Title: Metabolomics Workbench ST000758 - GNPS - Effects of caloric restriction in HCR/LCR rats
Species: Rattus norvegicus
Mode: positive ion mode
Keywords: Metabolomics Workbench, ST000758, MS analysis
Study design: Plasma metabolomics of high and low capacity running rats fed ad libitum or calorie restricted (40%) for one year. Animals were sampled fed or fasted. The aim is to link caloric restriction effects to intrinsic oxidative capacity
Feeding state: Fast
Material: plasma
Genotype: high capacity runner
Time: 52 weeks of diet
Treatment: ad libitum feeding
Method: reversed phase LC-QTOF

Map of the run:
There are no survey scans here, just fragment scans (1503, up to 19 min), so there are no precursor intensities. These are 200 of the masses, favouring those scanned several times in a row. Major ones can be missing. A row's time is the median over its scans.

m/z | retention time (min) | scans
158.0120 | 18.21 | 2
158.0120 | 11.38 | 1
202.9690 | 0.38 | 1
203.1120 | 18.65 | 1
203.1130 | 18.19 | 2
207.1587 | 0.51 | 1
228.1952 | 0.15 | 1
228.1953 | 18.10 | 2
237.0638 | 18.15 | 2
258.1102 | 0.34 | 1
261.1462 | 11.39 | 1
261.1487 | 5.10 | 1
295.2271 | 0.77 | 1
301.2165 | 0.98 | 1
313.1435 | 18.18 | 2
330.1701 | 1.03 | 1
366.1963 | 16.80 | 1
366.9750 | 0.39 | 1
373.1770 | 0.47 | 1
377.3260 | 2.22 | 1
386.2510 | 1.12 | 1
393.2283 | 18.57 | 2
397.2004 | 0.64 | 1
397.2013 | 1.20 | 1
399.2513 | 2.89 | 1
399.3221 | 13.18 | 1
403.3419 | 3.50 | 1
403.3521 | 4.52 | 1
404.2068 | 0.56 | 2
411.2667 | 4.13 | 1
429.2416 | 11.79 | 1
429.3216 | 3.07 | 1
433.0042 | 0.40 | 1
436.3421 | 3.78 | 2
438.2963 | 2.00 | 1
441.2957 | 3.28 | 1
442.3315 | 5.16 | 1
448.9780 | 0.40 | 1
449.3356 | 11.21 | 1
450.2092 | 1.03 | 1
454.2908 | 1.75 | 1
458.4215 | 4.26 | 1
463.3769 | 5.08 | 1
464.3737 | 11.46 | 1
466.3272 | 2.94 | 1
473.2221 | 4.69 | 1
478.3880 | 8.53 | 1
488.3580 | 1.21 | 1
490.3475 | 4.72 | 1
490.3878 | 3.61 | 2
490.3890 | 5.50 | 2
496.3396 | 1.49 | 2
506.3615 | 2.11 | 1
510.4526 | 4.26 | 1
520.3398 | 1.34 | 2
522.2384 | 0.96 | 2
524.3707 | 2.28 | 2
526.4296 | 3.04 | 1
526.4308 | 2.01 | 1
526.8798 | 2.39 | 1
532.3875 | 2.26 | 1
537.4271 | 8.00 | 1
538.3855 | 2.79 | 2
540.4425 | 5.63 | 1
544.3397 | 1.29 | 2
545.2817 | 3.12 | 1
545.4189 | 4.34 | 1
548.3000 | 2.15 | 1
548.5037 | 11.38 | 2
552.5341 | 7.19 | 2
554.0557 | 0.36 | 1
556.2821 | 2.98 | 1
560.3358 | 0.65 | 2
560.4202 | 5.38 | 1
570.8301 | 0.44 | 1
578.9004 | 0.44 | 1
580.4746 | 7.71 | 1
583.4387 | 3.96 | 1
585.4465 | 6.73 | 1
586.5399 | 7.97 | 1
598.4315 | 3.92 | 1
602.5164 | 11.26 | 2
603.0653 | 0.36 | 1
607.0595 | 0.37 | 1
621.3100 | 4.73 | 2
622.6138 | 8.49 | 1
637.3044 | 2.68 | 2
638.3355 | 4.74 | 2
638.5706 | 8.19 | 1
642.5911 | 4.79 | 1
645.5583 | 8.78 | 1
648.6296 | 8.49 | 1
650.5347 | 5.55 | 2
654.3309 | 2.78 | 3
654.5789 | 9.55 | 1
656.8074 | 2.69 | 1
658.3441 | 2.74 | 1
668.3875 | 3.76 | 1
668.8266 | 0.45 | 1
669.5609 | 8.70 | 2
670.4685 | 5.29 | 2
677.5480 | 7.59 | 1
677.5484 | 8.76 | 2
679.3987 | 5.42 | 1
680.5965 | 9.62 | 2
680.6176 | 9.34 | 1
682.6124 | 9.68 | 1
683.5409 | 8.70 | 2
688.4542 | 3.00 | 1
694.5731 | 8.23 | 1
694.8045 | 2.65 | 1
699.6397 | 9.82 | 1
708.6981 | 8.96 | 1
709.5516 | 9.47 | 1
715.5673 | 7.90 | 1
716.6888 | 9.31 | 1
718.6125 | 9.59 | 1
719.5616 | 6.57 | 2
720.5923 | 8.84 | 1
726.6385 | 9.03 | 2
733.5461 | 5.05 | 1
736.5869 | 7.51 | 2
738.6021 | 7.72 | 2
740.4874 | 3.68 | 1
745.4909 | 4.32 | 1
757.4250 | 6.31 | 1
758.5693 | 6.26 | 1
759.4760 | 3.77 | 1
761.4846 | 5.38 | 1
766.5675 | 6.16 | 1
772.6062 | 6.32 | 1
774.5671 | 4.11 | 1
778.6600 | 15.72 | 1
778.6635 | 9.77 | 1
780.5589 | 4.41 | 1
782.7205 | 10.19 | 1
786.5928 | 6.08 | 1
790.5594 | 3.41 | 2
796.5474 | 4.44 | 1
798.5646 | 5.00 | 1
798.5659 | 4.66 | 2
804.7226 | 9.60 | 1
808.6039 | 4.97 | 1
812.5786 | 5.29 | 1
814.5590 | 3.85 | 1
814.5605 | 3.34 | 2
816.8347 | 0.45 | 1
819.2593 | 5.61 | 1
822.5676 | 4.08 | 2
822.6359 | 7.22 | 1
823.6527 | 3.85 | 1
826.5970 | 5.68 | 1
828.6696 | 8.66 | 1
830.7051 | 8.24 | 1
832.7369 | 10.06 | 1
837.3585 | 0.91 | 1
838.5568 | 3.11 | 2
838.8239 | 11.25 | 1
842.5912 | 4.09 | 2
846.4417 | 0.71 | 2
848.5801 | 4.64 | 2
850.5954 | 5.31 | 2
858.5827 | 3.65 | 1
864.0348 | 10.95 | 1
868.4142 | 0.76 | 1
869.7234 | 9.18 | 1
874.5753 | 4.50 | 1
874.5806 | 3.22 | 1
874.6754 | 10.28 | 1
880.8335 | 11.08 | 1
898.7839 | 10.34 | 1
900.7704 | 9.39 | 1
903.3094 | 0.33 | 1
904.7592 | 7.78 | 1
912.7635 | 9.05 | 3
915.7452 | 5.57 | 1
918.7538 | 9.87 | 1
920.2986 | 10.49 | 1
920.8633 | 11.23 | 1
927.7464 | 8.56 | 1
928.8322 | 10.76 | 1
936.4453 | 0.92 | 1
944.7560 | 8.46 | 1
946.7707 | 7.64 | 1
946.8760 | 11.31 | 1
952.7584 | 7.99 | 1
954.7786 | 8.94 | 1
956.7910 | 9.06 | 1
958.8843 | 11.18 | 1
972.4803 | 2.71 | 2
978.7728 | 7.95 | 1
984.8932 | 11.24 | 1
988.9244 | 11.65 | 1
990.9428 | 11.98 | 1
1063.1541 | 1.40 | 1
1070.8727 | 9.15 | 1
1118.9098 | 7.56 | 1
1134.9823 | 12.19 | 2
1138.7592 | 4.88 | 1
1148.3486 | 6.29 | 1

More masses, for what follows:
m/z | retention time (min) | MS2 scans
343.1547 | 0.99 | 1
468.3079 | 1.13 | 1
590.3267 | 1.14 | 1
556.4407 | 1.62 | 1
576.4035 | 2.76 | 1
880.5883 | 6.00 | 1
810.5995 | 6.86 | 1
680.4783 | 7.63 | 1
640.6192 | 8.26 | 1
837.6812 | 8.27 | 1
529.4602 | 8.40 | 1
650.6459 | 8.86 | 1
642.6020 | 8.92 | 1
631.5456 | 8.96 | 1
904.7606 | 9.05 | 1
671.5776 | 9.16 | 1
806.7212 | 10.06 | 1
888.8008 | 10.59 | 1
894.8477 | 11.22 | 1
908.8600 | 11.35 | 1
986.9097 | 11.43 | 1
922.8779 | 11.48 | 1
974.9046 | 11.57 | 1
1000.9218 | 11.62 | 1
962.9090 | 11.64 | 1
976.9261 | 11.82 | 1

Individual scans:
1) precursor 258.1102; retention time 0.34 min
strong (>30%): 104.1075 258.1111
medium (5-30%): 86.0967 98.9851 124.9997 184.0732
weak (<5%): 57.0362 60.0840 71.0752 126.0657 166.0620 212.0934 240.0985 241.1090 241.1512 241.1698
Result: Neutral formula C8H20NO6P ([M+H]+); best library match Glycero-3-phosphocholine, SMILES C[N+](C)(C)CCOP(=O)([O-])OCC(O)CO. A positional isomer or stereoisomer could give the same spectrum. Compound class: Glycerophospholipids.
Assigned peaks:
86.0967 C5H12N+
98.9851 H4O4P+
104.1075 C5H14NO+
124.9997 C2H6O4P+
166.0620 C5H13NO3P+ loss of C3H8O3
184.0732 C5H15NO4P+ loss of C3H6O2
240.0985 C8H19NO5P+ loss of H2O
258.1111 C8H21NO6P+ precursor

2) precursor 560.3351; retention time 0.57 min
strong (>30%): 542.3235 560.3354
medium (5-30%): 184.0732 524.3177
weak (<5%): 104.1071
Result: Likely the lipid LPC 20:4;O (C28H50NO8P, [M+H]+). This scan alone may not settle the call. Confidence 0.76.
Assigned peaks:
184.0732 C5H15NO4P+
524.3177 C28H47NO6P+ loss of 2 H2O
542.3235 C28H49NO7P+ loss of H2O
560.3354 C28H51NO8P+ precursor

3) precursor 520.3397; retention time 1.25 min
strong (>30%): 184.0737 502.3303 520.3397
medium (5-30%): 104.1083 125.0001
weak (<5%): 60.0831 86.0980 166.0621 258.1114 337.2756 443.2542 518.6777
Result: [M+H]+ of LPC 18:2, C26H50NO7P (rule-based lipid annotation). Double-bond position and branching are not determined.
Assigned peaks:
104.1083 C5H14NO+
125.0001 C2H6O4P+
184.0737 C5H15NO4P+
502.3303 C26H49NO6P+ loss of H2O
520.3397 C26H51NO7P+ precursor

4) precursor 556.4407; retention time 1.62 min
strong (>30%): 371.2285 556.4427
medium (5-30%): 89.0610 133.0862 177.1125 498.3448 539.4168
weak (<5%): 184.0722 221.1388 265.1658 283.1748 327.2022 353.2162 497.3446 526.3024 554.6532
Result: Likely Octaethylene glycol monododecyl ether, CCCCCCCCCCCCOCCOCCOCCOCCOCCOCCOCCOCCO or a close isomer (C28H58O9, [M+NH4]+). Confidence 0.71.
Assigned peaks:
89.0610 C4H9O2+
133.0862 C6H13O3+
177.1125 C8H17O4+
327.2022 C14H31O8+
371.2285 C16H35O9+
539.4168 C28H59O9+ loss of NH3
556.4427 C28H62NO9+ precursor

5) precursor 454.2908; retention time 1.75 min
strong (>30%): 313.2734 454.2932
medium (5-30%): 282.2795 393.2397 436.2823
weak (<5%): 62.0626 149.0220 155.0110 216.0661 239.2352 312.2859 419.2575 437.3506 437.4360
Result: Level 3: LPE 16:0 | C21H44NO7P | [M+H]+. Branching and the place of the chain on the backbone are not determined.
Assigned peaks:
282.2795 C18H36NO+
313.2734 C19H37O3+
393.2397 C19H38O6P+ loss of C2H7NO
436.2823 C21H43NO6P+ loss of H2O
454.2932 C21H45NO7P+ precursor

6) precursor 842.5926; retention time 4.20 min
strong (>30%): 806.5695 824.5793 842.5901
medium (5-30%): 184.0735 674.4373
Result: Likely the lipid PC 38:4;O2 (C46H84NO10P, [M+H]+). This ion alone may not settle the call. Confidence 0.71.
Assigned peaks:
184.0735 C5H15NO4P+
674.4373 C35H65NO9P+
806.5695 C46H81NO8P+ loss of 2 H2O
824.5793 C46H83NO9P+ loss of H2O
842.5901 C46H85NO10P+ precursor

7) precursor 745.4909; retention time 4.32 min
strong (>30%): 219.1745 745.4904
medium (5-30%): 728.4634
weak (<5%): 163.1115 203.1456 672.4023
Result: [M+NH4]+ of C44H61N3O6; best candidate, uncertain: CC(C)(C)c1cc(Cn2c(=O)n(Cc3cc(C(C)(C)C)c(O)c(C(C)(C)C)c3)c(=O)n(Cc3cc(C(C)(C)C)c(O)c(C(C)(C)C)c3)c2=O)ccc1O. Confidence 0.67.
Candidates for C44H61N3O6 [M+NH4]+, with the chance of each:
CC(C)(C)c1cc(Cn2c(=O)n(Cc3cc(C(C)(C)C)c(O)c(C(C)(C)C)c3)c(=O)n(Cc3cc(C(C)(C)C)c(O)c(C(C)(C)C)c3)c2=O)ccc1O, p=0.67
other, p=0.33
Assigned peaks:
163.1115 C11H15O+
219.1745 C15H23O+
728.4634 C44H62N3O6+ loss of NH3
745.4904 C44H65N4O6+ precursor

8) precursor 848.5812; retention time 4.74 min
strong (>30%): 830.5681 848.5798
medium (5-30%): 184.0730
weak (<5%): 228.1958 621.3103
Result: Likely the lipid PC 40:7;O (C48H82NO9P, [M+H]+). Confidence 0.85.
Assigned peaks:
184.0730 C5H15NO4P+
830.5681 C48H81NO8P+ loss of H2O
848.5798 C48H83NO9P+ precursor

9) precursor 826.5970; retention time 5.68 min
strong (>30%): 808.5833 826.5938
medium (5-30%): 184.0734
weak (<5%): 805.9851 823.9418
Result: Likely the lipid PC 38:4;O (C46H84NO9P, [M+H]+). Confidence 0.71.
Assigned peaks:
184.0734 C5H15NO4P+
808.5833 C46H83NO8P+ loss of H2O
826.5938 C46H85NO9P+ precursor

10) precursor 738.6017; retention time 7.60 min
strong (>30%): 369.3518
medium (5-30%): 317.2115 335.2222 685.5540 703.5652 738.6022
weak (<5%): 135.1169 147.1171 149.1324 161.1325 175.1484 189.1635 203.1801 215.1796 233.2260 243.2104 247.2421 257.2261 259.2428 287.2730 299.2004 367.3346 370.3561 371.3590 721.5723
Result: [M+NH4]+ of C47H76O5; a weak lead is CCCCCC(O)C=CC1C(O)CC(=O)C1CC=CCCCC(=O)OC1CCC2(C)C(=CCC3C2CCC2(C)C(C(C)CCCC(C)C)CCC32)C1 or something close to it. Confidence 0.51. Likely class: Steroids and steroid derivatives.
Candidates for C47H76O5 [M+NH4]+, with the chance of each:
CCCCCC(O)C=CC1C(O)CC(=O)C1CC=CCCCC(=O)OC1CCC2(C)C(=CCC3C2CCC2(C)C(C(C)CCCC(C)C)CCC32)C1, p=0.30
other, p=0.70
Assigned peaks:
317.2115 C20H29O3+
335.2222 C20H31O4+
369.3518 C27H45+
685.5540 C47H73O3+ loss of 2 H2O + NH3
703.5652 C47H75O4+ loss of H2O + NH3
738.6022 C47H80NO5+ precursor

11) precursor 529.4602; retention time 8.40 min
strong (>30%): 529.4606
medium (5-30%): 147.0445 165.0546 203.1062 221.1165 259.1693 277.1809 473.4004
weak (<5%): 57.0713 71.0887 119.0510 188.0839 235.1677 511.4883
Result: [M+H]+ of C35H60O3; a weak lead is CCCCCCCCCCCCCCCCCCOC(=O)C=Cc1cc(C(C)(C)C)c(O)c(C(C)(C)C)c1 or something close to it. Confidence 0.69.
Assigned peaks:
147.0445 C9H7O2+
165.0546 C9H9O3+
203.1062 C13H15O2+
221.1165 C13H17O3+
259.1693 C17H23O2+
277.1809 C17H25O3+
473.4004 C31H53O3+ loss of C4H8
529.4606 C35H61O3+ precursor

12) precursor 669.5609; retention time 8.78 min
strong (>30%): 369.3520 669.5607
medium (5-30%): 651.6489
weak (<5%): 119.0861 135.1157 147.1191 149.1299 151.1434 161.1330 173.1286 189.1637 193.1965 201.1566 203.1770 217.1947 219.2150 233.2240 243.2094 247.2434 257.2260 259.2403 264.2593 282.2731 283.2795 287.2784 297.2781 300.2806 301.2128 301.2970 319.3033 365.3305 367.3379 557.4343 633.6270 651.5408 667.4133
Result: Tentatively the lipid CE 18:3 (C45H74O2, [M+Na]+). Confidence 0.53.
Assigned peaks:
161.1330 C12H17+
301.2128 C18H30NaO2+
367.3379 C27H43+
669.5607 C45H74NaO2+ precursor

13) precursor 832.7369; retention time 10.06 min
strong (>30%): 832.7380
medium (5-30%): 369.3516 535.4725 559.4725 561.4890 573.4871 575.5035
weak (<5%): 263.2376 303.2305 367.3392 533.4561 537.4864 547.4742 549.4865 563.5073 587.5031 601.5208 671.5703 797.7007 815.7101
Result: Level 3: TG 49:3 | C52H94O6 | [M+NH4]+. Only the total of carbons and double bonds is known.
Assigned peaks:
369.3516 C27H45+
533.4561 C34H61O4+
535.4725 C34H63O4+
537.4864 C34H65O4+
547.4742 C35H63O4+
549.4865 C35H65O4+
559.4725 C36H63O4+
561.4890 C36H65O4+
563.5073 C36H67O4+
573.4871 C37H65O4+
575.5035 C37H67O4+
587.5031 C38H67O4+
601.5208 C39H69O4+
797.7007 C52H93O5+ loss of H2O + NH3
815.7101 C52H95O6+ loss of NH3
832.7380 C52H98NO6+ precursor

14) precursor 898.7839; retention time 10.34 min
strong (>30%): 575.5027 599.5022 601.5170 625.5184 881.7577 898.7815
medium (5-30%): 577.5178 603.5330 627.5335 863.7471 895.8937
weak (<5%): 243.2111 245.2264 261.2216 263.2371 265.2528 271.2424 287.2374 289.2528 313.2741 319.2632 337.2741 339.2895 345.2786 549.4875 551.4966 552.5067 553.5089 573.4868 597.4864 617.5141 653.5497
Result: [M+NH4]+ of TG 54:5, C57H100O6 (rule-based lipid annotation).
Assigned peaks:
263.2371 C18H31O+
339.2895 C21H39O3+
549.4875 C35H65O4+
575.5027 C37H67O4+
577.5178 C37H69O4+
597.4864 C39H65O4+
599.5022 C39H67O4+
601.5170 C39H69O4+
603.5330 C39H71O4+
625.5184 C41H69O4+
627.5335 C41H71O4+
863.7471 C57H99O5+ loss of H2O + NH3
881.7577 C57H101O6+ loss of NH3
898.7815 C57H104NO6+ precursor

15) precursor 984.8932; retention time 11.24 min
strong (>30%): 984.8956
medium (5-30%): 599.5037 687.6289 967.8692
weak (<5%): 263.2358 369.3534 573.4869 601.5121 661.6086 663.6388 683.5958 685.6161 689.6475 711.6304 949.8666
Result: Lipid: TG 60:4 (C63H114O6, [M+NH4]+). Sum composition; the individual chains are not resolved.
Assigned peaks:
369.3534 C27H45+
599.5037 C39H67O4+
685.6161 C45H81O4+
687.6289 C45H83O4+
689.6475 C45H85O4+
967.8692 C63H115O6+ loss of NH3
984.8956 C63H118NO6+ precursor

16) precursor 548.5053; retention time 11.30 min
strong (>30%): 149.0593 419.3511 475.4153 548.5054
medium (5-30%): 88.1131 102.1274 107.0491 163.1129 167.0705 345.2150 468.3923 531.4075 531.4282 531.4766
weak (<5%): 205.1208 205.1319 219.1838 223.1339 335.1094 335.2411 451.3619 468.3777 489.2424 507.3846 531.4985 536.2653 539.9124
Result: Likely Irganox 1076, CCCCCCCCCCCCCCCCCCOC(=O)CCc1cc(C(C)(C)C)c(O)c(C(C)(C)C)c1 or a close isomer (C35H62O3, [M+NH4]+). Confidence 0.85.
Candidates for C35H62O3 [M+NH4]+, with the chance of each:
Irganox 1076, CCCCCCCCCCCCCCCCCCOC(=O)CCc1cc(C(C)(C)C)c(O)c(C(C)(C)C)c1, p=0.38
octadecyl 3-(2,3-ditert-butyl-4-hydroxyphenyl)propanoate, CCCCCCCCCCCCCCCCCCOC(=O)CCc1ccc(O)c(C(C)(C)C)c1C(C)(C)C, p=0.03
other, p=0.59
Assigned peaks:
107.0491 C7H7O+
149.0593 C9H9O2+
163.1129 C11H15O+
167.0705 C9H11O3+
419.3511 C27H47O3+
475.4153 C31H55O3+ loss of C4H11N
531.4766 C35H63O3+ loss of NH3
548.5054 C35H66NO3+ precursor

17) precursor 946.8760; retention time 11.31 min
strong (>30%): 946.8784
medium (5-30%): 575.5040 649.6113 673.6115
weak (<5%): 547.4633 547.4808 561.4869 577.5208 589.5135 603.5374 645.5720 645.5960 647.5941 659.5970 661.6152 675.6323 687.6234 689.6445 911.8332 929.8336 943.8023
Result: triacylglycerol; TG 57:2; C60H112O6; [M+NH4]+. Only the total of carbons and double bonds is known.
Assigned peaks:
561.4869 C36H65O4+
575.5040 C37H67O4+
603.5374 C39H71O4+
649.6113 C42H81O4+
673.6115 C44H81O4+
675.6323 C44H83O4+
689.6445 C45H85O4+
946.8784 C60H116NO6+ precursor

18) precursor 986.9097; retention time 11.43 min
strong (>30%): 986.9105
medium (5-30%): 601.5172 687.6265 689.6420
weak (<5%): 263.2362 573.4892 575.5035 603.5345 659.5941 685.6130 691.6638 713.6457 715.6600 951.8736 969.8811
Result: Lipid: TG 60:3 (C63H116O6, [M+NH4]+). Sum composition; the individual chains are not resolved.
Assigned peaks:
575.5035 C37H67O4+
601.5172 C39H69O4+
603.5345 C39H71O4+
685.6130 C45H81O4+
687.6265 C45H83O4+
689.6420 C45H85O4+
713.6457 C47H85O4+
715.6600 C47H87O4+
969.8811 C63H117O6+ loss of NH3
986.9105 C63H120NO6+ precursor

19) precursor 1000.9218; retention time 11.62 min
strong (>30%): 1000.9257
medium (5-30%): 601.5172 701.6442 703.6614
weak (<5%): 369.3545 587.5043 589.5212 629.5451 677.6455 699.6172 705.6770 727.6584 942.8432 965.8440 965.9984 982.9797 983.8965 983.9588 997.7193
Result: triacylglycerol; TG 61:3; C64H118O6; [M+NH4]+.
Assigned peaks:
369.3545 C27H45+
587.5043 C38H67O4+
589.5212 C38H69O4+
601.5172 C39H69O4+
677.6455 C44H85O4+
699.6172 C45H81NO4+•
701.6442 C46H85O4+
703.6614 C46H87O4+
705.6770 C46H89O4+
983.8965 C64H119O6+ loss of NH3
1000.9257 C64H122NO6+ precursor

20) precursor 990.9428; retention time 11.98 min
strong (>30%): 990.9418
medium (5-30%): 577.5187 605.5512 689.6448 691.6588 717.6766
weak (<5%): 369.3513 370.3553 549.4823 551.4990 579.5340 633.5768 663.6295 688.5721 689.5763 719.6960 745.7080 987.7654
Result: triacylglycerol; TG 60:1; C63H120O6; [M+NH4]+. Only the total of carbons and double bonds is known.
Assigned peaks:
369.3513 C27H45+
577.5187 C37H69O4+
579.5340 C37H71O4+
605.5512 C39H73O4+
663.6295 C43H83O4+
689.6448 C45H85O4+
691.6588 C45H87O4+
717.6766 C47H89O4+
990.9418 C63H124NO6+ precursor

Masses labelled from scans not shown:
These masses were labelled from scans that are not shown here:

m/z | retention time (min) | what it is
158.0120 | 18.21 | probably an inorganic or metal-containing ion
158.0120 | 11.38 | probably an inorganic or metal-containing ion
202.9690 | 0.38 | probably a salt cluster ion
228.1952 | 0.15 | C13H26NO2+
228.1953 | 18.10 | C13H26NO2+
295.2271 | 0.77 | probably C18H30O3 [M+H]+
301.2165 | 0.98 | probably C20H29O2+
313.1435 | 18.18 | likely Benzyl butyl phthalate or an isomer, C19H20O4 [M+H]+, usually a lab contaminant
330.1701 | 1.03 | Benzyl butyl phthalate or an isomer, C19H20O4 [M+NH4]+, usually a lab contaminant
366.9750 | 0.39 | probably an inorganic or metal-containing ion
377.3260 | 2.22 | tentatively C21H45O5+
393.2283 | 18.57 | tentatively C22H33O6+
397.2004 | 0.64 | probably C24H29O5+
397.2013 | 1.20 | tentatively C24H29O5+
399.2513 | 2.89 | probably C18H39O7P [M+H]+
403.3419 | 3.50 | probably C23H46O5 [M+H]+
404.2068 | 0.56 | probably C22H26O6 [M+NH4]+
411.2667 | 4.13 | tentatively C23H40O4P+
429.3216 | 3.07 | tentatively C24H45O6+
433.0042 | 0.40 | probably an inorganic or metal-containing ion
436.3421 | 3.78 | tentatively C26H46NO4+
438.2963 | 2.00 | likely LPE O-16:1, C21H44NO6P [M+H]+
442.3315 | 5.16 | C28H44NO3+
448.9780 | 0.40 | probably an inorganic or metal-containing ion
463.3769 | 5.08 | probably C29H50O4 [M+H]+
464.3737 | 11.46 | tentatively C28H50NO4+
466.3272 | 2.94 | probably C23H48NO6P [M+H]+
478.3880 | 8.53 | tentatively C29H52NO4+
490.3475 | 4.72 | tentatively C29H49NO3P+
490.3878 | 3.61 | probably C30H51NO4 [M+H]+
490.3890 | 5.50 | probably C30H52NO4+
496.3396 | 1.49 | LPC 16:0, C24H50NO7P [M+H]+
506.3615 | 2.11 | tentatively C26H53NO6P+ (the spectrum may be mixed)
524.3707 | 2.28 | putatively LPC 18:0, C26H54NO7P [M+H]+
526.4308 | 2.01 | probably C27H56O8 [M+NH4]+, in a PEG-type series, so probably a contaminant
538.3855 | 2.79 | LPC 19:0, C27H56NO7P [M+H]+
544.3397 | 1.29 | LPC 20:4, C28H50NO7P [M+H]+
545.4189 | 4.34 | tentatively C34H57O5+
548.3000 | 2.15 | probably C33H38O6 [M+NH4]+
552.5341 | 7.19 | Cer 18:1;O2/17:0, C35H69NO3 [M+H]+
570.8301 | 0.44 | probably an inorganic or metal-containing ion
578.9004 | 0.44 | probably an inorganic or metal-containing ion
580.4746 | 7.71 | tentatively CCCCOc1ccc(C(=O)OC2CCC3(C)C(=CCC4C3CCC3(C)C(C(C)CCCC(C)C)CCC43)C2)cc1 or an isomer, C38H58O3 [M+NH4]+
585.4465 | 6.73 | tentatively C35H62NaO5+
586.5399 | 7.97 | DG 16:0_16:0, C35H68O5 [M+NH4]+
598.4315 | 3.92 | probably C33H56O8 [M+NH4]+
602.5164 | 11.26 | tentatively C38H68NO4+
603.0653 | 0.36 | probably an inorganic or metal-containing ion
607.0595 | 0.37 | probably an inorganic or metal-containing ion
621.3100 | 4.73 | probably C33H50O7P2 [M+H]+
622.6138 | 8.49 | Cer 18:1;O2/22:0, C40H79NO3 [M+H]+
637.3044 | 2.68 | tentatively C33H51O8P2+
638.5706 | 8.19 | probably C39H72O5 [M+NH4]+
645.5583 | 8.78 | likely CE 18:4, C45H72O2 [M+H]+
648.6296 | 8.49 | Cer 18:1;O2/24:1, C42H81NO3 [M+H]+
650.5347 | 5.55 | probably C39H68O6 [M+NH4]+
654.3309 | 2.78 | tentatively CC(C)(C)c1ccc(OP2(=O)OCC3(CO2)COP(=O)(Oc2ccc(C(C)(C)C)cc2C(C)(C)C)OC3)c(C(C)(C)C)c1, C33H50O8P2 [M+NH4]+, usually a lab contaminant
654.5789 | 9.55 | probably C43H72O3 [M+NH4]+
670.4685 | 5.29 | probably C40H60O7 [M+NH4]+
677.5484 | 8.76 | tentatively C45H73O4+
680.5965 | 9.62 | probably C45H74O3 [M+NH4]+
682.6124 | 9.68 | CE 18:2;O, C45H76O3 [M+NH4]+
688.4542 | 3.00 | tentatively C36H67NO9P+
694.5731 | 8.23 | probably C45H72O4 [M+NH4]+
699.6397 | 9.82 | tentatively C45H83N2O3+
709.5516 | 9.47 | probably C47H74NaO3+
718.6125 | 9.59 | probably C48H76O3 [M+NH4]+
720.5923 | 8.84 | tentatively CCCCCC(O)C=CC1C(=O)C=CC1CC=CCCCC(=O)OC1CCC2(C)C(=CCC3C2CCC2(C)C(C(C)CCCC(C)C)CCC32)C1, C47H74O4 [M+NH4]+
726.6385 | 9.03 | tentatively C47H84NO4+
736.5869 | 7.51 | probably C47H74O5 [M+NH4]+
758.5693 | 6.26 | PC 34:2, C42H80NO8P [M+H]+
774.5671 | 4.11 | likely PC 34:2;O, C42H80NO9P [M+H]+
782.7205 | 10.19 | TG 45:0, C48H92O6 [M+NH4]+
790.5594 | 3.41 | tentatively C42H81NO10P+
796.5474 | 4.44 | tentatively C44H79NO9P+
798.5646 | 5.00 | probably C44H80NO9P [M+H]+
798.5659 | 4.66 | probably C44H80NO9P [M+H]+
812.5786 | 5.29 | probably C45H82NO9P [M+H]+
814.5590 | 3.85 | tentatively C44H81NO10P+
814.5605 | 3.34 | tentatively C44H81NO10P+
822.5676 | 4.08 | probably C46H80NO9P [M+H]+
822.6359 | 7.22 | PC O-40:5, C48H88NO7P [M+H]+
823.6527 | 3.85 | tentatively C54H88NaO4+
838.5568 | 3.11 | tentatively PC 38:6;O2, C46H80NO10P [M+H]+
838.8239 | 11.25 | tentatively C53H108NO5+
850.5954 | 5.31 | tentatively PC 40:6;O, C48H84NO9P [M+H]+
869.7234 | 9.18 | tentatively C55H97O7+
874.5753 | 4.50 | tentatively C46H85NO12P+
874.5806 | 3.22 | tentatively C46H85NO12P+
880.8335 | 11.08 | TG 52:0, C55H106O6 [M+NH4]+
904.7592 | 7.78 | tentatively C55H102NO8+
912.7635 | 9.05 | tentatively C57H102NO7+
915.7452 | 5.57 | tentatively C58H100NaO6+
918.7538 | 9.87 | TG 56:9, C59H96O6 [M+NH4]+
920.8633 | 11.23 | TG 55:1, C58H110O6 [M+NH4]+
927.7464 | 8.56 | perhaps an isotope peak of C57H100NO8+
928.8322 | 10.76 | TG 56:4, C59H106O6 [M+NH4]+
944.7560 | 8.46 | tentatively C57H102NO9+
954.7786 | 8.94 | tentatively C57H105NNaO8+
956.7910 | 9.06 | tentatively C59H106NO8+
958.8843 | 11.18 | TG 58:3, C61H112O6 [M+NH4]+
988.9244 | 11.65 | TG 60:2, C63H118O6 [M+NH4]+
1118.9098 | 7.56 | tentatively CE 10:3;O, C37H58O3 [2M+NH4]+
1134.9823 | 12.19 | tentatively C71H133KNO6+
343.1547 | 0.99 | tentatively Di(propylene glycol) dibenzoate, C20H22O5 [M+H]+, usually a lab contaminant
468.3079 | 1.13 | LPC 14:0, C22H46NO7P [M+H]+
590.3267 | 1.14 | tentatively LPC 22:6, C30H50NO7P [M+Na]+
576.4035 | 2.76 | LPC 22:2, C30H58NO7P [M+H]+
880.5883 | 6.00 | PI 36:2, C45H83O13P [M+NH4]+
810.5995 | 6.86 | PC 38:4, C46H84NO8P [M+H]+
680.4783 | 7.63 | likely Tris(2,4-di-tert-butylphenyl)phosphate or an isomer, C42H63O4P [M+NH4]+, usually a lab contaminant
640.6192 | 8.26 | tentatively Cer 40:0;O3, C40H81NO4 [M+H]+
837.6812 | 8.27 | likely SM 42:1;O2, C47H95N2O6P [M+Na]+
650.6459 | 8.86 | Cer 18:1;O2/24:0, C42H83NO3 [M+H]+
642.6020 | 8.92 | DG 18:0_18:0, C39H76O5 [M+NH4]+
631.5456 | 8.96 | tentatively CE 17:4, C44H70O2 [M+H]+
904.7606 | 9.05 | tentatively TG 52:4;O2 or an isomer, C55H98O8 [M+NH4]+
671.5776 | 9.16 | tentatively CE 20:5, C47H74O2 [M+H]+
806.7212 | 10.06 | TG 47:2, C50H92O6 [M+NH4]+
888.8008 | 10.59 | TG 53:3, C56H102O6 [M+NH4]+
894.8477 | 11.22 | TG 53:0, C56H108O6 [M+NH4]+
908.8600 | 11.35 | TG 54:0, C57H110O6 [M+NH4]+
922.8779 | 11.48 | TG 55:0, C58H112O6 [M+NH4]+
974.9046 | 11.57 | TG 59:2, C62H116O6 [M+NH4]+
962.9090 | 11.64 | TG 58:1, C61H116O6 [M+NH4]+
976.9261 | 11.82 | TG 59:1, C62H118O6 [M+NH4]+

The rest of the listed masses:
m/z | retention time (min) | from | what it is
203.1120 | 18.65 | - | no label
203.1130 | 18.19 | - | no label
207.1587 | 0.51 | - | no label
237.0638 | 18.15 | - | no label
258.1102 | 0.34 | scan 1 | putatively Glycero-3-phosphocholine, C8H20NO6P [M+H]+
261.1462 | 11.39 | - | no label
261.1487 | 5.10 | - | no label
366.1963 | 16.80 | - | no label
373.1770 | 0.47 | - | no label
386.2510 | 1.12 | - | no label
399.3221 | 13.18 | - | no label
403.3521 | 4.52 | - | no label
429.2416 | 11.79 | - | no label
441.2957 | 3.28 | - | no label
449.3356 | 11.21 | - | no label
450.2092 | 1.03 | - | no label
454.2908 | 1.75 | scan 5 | LPE 16:0, C21H44NO7P [M+H]+
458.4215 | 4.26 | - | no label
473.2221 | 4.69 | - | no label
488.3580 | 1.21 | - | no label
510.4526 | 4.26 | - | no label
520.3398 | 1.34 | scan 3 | LPC 18:2, C26H50NO7P [M+H]+
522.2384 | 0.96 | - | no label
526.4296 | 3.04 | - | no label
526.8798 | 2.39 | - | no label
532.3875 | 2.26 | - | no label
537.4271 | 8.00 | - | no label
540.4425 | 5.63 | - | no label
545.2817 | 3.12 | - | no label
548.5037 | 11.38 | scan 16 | likely Irganox 1076 or an isomer, C35H62O3 [M+NH4]+, usually a lab contaminant
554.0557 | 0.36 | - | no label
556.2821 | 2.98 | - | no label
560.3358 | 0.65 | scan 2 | likely LPC 20:4;O, C28H50NO8P [M+H]+
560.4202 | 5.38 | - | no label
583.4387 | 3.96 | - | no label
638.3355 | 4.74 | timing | probably [M+NH4]+ of the molecule that gives 621.3100 (C33H50O7P2)
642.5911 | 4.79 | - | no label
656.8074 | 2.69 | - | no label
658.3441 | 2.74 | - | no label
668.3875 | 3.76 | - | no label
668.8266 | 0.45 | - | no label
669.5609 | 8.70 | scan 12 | tentatively CE 18:3, C45H74O2 [M+Na]+
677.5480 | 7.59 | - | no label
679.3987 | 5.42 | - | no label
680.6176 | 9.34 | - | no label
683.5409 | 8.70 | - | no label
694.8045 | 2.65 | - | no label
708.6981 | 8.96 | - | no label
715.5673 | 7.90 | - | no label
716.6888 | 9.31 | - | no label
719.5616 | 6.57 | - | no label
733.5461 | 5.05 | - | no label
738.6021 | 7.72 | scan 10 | tentatively CCCCCC(O)C=CC1C(O)CC(=O)C1CC=CCCCC(=O)OC1CCC2(C)C(=CCC3C2CCC2(C)C(C(C)CCCC(C)C)CCC32)C1 or an isomer, C47H76O5 [M+NH4]+
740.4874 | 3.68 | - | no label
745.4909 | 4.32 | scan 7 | tentatively CC(C)(C)c1cc(Cn2c(=O)n(Cc3cc(C(C)(C)C)c(O)c(C(C)(C)C)c3)c(=O)n(Cc3cc(C(C)(C)C)c(O)c(C(C)(C)C)c3)c2=O)ccc1O, C44H61N3O6 [M+NH4]+, usually a lab contaminant
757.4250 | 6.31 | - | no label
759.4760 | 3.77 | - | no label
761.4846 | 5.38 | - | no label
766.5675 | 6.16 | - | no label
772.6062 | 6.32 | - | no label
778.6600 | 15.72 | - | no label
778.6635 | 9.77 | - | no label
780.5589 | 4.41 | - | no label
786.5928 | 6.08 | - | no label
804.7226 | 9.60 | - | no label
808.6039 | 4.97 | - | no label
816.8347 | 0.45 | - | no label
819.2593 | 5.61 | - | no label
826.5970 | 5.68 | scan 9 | likely PC 38:4;O, C46H84NO9P [M+H]+
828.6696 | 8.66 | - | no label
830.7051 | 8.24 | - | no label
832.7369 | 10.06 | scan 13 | TG 49:3, C52H94O6 [M+NH4]+
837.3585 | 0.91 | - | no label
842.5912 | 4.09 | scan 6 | likely PC 38:4;O2, C46H84NO10P [M+H]+
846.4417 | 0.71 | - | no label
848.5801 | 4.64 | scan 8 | likely PC 40:7;O, C48H82NO9P [M+H]+
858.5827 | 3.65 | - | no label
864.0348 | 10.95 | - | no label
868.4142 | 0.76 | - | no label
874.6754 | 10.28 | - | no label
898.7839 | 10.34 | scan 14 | TG 54:5, C57H100O6 [M+NH4]+
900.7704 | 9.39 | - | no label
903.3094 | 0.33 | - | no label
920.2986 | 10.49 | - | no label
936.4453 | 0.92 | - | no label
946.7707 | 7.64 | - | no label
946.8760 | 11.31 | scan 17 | TG 57:2, C60H112O6 [M+NH4]+
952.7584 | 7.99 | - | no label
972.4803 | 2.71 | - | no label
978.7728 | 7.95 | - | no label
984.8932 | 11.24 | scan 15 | TG 60:4, C63H114O6 [M+NH4]+
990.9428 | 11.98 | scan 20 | TG 60:1, C63H120O6 [M+NH4]+
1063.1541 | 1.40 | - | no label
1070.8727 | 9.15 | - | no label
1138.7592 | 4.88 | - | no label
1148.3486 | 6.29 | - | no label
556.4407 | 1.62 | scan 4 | likely Octaethylene glycol monododecyl ether or an isomer, C28H58O9 [M+NH4]+, usually a lab contaminant
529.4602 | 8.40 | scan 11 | tentatively CCCCCCCCCCCCCCCCCCOC(=O)C=Cc1cc(C(C)(C)C)c(O)c(C(C)(C)C)c1 or an isomer, C35H60O3 [M+H]+, usually a lab contaminant
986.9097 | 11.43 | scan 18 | TG 60:3, C63H116O6 [M+NH4]+
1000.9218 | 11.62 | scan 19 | TG 61:3, C64H118O6 [M+NH4]+

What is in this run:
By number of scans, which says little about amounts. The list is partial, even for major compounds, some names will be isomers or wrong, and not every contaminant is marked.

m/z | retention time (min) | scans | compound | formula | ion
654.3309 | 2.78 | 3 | tentatively CC(C)(C)c1ccc(OP2(=O)OCC3(CO2)COP(=O)(Oc2ccc(C(C)(C)C)cc2C(C)(C)C)OC3)c(C(C)(C)C)c1, usually a lab contaminant | C33H50O8P2 | [M+NH4]+
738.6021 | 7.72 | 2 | tentatively CCCCCC(O)C=CC1C(O)CC(=O)C1CC=CCCCC(=O)OC1CCC2(C)C(=CCC3C2CCC2(C)C(C(C)CCCC(C)C)CCC32)C1 or an isomer | C47H76O5 | [M+NH4]+
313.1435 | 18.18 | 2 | likely Benzyl butyl phthalate or an isomer, usually a lab contaminant | C19H20O4 | [M+H]+
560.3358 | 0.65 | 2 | likely LPC 20:4;O | C28H50NO8P | [M+H]+
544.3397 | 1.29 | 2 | LPC 20:4 | C28H50NO7P | [M+H]+
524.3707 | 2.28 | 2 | putatively LPC 18:0 | C26H54NO7P | [M+H]+
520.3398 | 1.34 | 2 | LPC 18:2 | C26H50NO7P | [M+H]+
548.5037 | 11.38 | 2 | likely Irganox 1076 or an isomer, usually a lab contaminant | C35H62O3 | [M+NH4]+
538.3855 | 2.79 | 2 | LPC 19:0 | C27H56NO7P | [M+H]+
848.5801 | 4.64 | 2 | likely PC 40:7;O | C48H82NO9P | [M+H]+
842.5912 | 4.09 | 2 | likely PC 38:4;O2 | C46H84NO10P | [M+H]+
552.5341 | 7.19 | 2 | Cer 18:1;O2/17:0 | C35H69NO3 | [M+H]+
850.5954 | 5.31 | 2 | tentatively PC 40:6;O | C48H84NO9P | [M+H]+
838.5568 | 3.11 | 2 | tentatively PC 38:6;O2 | C46H80NO10P | [M+H]+
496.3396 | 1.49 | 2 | LPC 16:0 | C24H50NO7P | [M+H]+
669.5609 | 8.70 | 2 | tentatively CE 18:3 | C45H74O2 | [M+Na]+
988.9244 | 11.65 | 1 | TG 60:2 | C63H118O6 | [M+NH4]+
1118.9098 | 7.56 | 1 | tentatively CE 10:3;O | C37H58O3 | [2M+NH4]+
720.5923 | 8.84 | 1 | tentatively CCCCCC(O)C=CC1C(=O)C=CC1CC=CCCCC(=O)OC1CCC2(C)C(=CCC3C2CCC2(C)C(C(C)CCCC(C)C)CCC32)C1 | C47H74O4 | [M+NH4]+
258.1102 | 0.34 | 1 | putatively Glycero-3-phosphocholine | C8H20NO6P | [M+H]+
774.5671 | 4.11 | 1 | likely PC 34:2;O | C42H80NO9P | [M+H]+
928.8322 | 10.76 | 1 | TG 56:4 | C59H106O6 | [M+NH4]+
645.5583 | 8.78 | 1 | likely CE 18:4 | C45H72O2 | [M+H]+
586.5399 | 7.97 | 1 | DG 16:0_16:0 | C35H68O5 | [M+NH4]+
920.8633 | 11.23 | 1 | TG 55:1 | C58H110O6 | [M+NH4]+
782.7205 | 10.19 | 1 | TG 45:0 | C48H92O6 | [M+NH4]+
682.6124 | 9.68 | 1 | CE 18:2;O | C45H76O3 | [M+NH4]+
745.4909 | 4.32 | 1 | tentatively CC(C)(C)c1cc(Cn2c(=O)n(Cc3cc(C(C)(C)C)c(O)c(C(C)(C)C)c3)c(=O)n(Cc3cc(C(C)(C)C)c(O)c(C(C)(C)C)c3)c2=O)ccc1O, usually a lab contaminant | C44H61N3O6 | [M+NH4]+
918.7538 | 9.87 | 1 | TG 56:9 | C59H96O6 | [M+NH4]+
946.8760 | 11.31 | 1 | TG 57:2 | C60H112O6 | [M+NH4]+
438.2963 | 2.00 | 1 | likely LPE O-16:1 | C21H44NO6P | [M+H]+
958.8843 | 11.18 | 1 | TG 58:3 | C61H112O6 | [M+NH4]+
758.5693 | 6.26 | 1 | PC 34:2 | C42H80NO8P | [M+H]+
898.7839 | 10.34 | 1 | TG 54:5 | C57H100O6 | [M+NH4]+
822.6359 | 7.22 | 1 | PC O-40:5 | C48H88NO7P | [M+H]+
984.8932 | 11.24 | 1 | TG 60:4 | C63H114O6 | [M+NH4]+
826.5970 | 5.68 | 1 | likely PC 38:4;O | C46H84NO9P | [M+H]+
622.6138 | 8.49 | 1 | Cer 18:1;O2/22:0 | C40H79NO3 | [M+H]+
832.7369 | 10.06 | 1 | TG 49:3 | C52H94O6 | [M+NH4]+
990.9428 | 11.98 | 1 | TG 60:1 | C63H120O6 | [M+NH4]+
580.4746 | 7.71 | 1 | tentatively CCCCOc1ccc(C(=O)OC2CCC3(C)C(=CCC4C3CCC3(C)C(C(C)CCCC(C)C)CCC43)C2)cc1 or an isomer | C38H58O3 | [M+NH4]+
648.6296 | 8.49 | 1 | Cer 18:1;O2/24:1 | C42H81NO3 | [M+H]+
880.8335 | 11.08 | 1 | TG 52:0 | C55H106O6 | [M+NH4]+
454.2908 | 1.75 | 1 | LPE 16:0 | C21H44NO7P | [M+H]+
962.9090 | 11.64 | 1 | TG 58:1 | C61H116O6 | [M+NH4]+
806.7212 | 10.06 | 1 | TG 47:2 | C50H92O6 | [M+NH4]+
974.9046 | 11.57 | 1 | TG 59:2 | C62H116O6 | [M+NH4]+
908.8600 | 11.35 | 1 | TG 54:0 | C57H110O6 | [M+NH4]+
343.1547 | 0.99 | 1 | tentatively Di(propylene glycol) dibenzoate, usually a lab contaminant | C20H22O5 | [M+H]+
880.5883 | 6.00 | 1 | PI 36:2 | C45H83O13P | [M+NH4]+
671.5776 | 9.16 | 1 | tentatively CE 20:5 | C47H74O2 | [M+H]+
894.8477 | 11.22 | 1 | TG 53:0 | C56H108O6 | [M+NH4]+
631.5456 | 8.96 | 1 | tentatively CE 17:4 | C44H70O2 | [M+H]+
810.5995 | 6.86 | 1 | PC 38:4 | C46H84NO8P | [M+H]+
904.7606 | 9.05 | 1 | tentatively TG 52:4;O2 or an isomer | C55H98O8 | [M+NH4]+
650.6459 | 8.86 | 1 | Cer 18:1;O2/24:0 | C42H83NO3 | [M+H]+
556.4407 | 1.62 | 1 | likely Octaethylene glycol monododecyl ether or an isomer, usually a lab contaminant | C28H58O9 | [M+NH4]+
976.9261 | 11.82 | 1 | TG 59:1 | C62H118O6 | [M+NH4]+
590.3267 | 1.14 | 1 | tentatively LPC 22:6 | C30H50NO7P | [M+Na]+
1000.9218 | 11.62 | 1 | TG 61:3 | C64H118O6 | [M+NH4]+
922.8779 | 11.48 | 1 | TG 55:0 | C58H112O6 | [M+NH4]+
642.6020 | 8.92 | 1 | DG 18:0_18:0 | C39H76O5 | [M+NH4]+
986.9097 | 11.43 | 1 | TG 60:3 | C63H116O6 | [M+NH4]+
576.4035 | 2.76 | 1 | LPC 22:2 | C30H58NO7P | [M+H]+
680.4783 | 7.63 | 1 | likely Tris(2,4-di-tert-butylphenyl)phosphate or an isomer, usually a lab contaminant | C42H63O4P | [M+NH4]+
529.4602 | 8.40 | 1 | tentatively CCCCCCCCCCCCCCCCCCOC(=O)C=Cc1cc(C(C)(C)C)c(O)c(C(C)(C)C)c1 or an isomer, usually a lab contaminant | C35H60O3 | [M+H]+
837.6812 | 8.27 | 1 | likely SM 42:1;O2 | C47H95N2O6P | [M+Na]+
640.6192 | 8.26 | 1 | tentatively Cer 40:0;O3 | C40H81NO4 | [M+H]+
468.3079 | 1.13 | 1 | LPC 14:0 | C22H46NO7P | [M+H]+
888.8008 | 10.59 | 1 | TG 53:3 | C56H102O6 | [M+NH4]+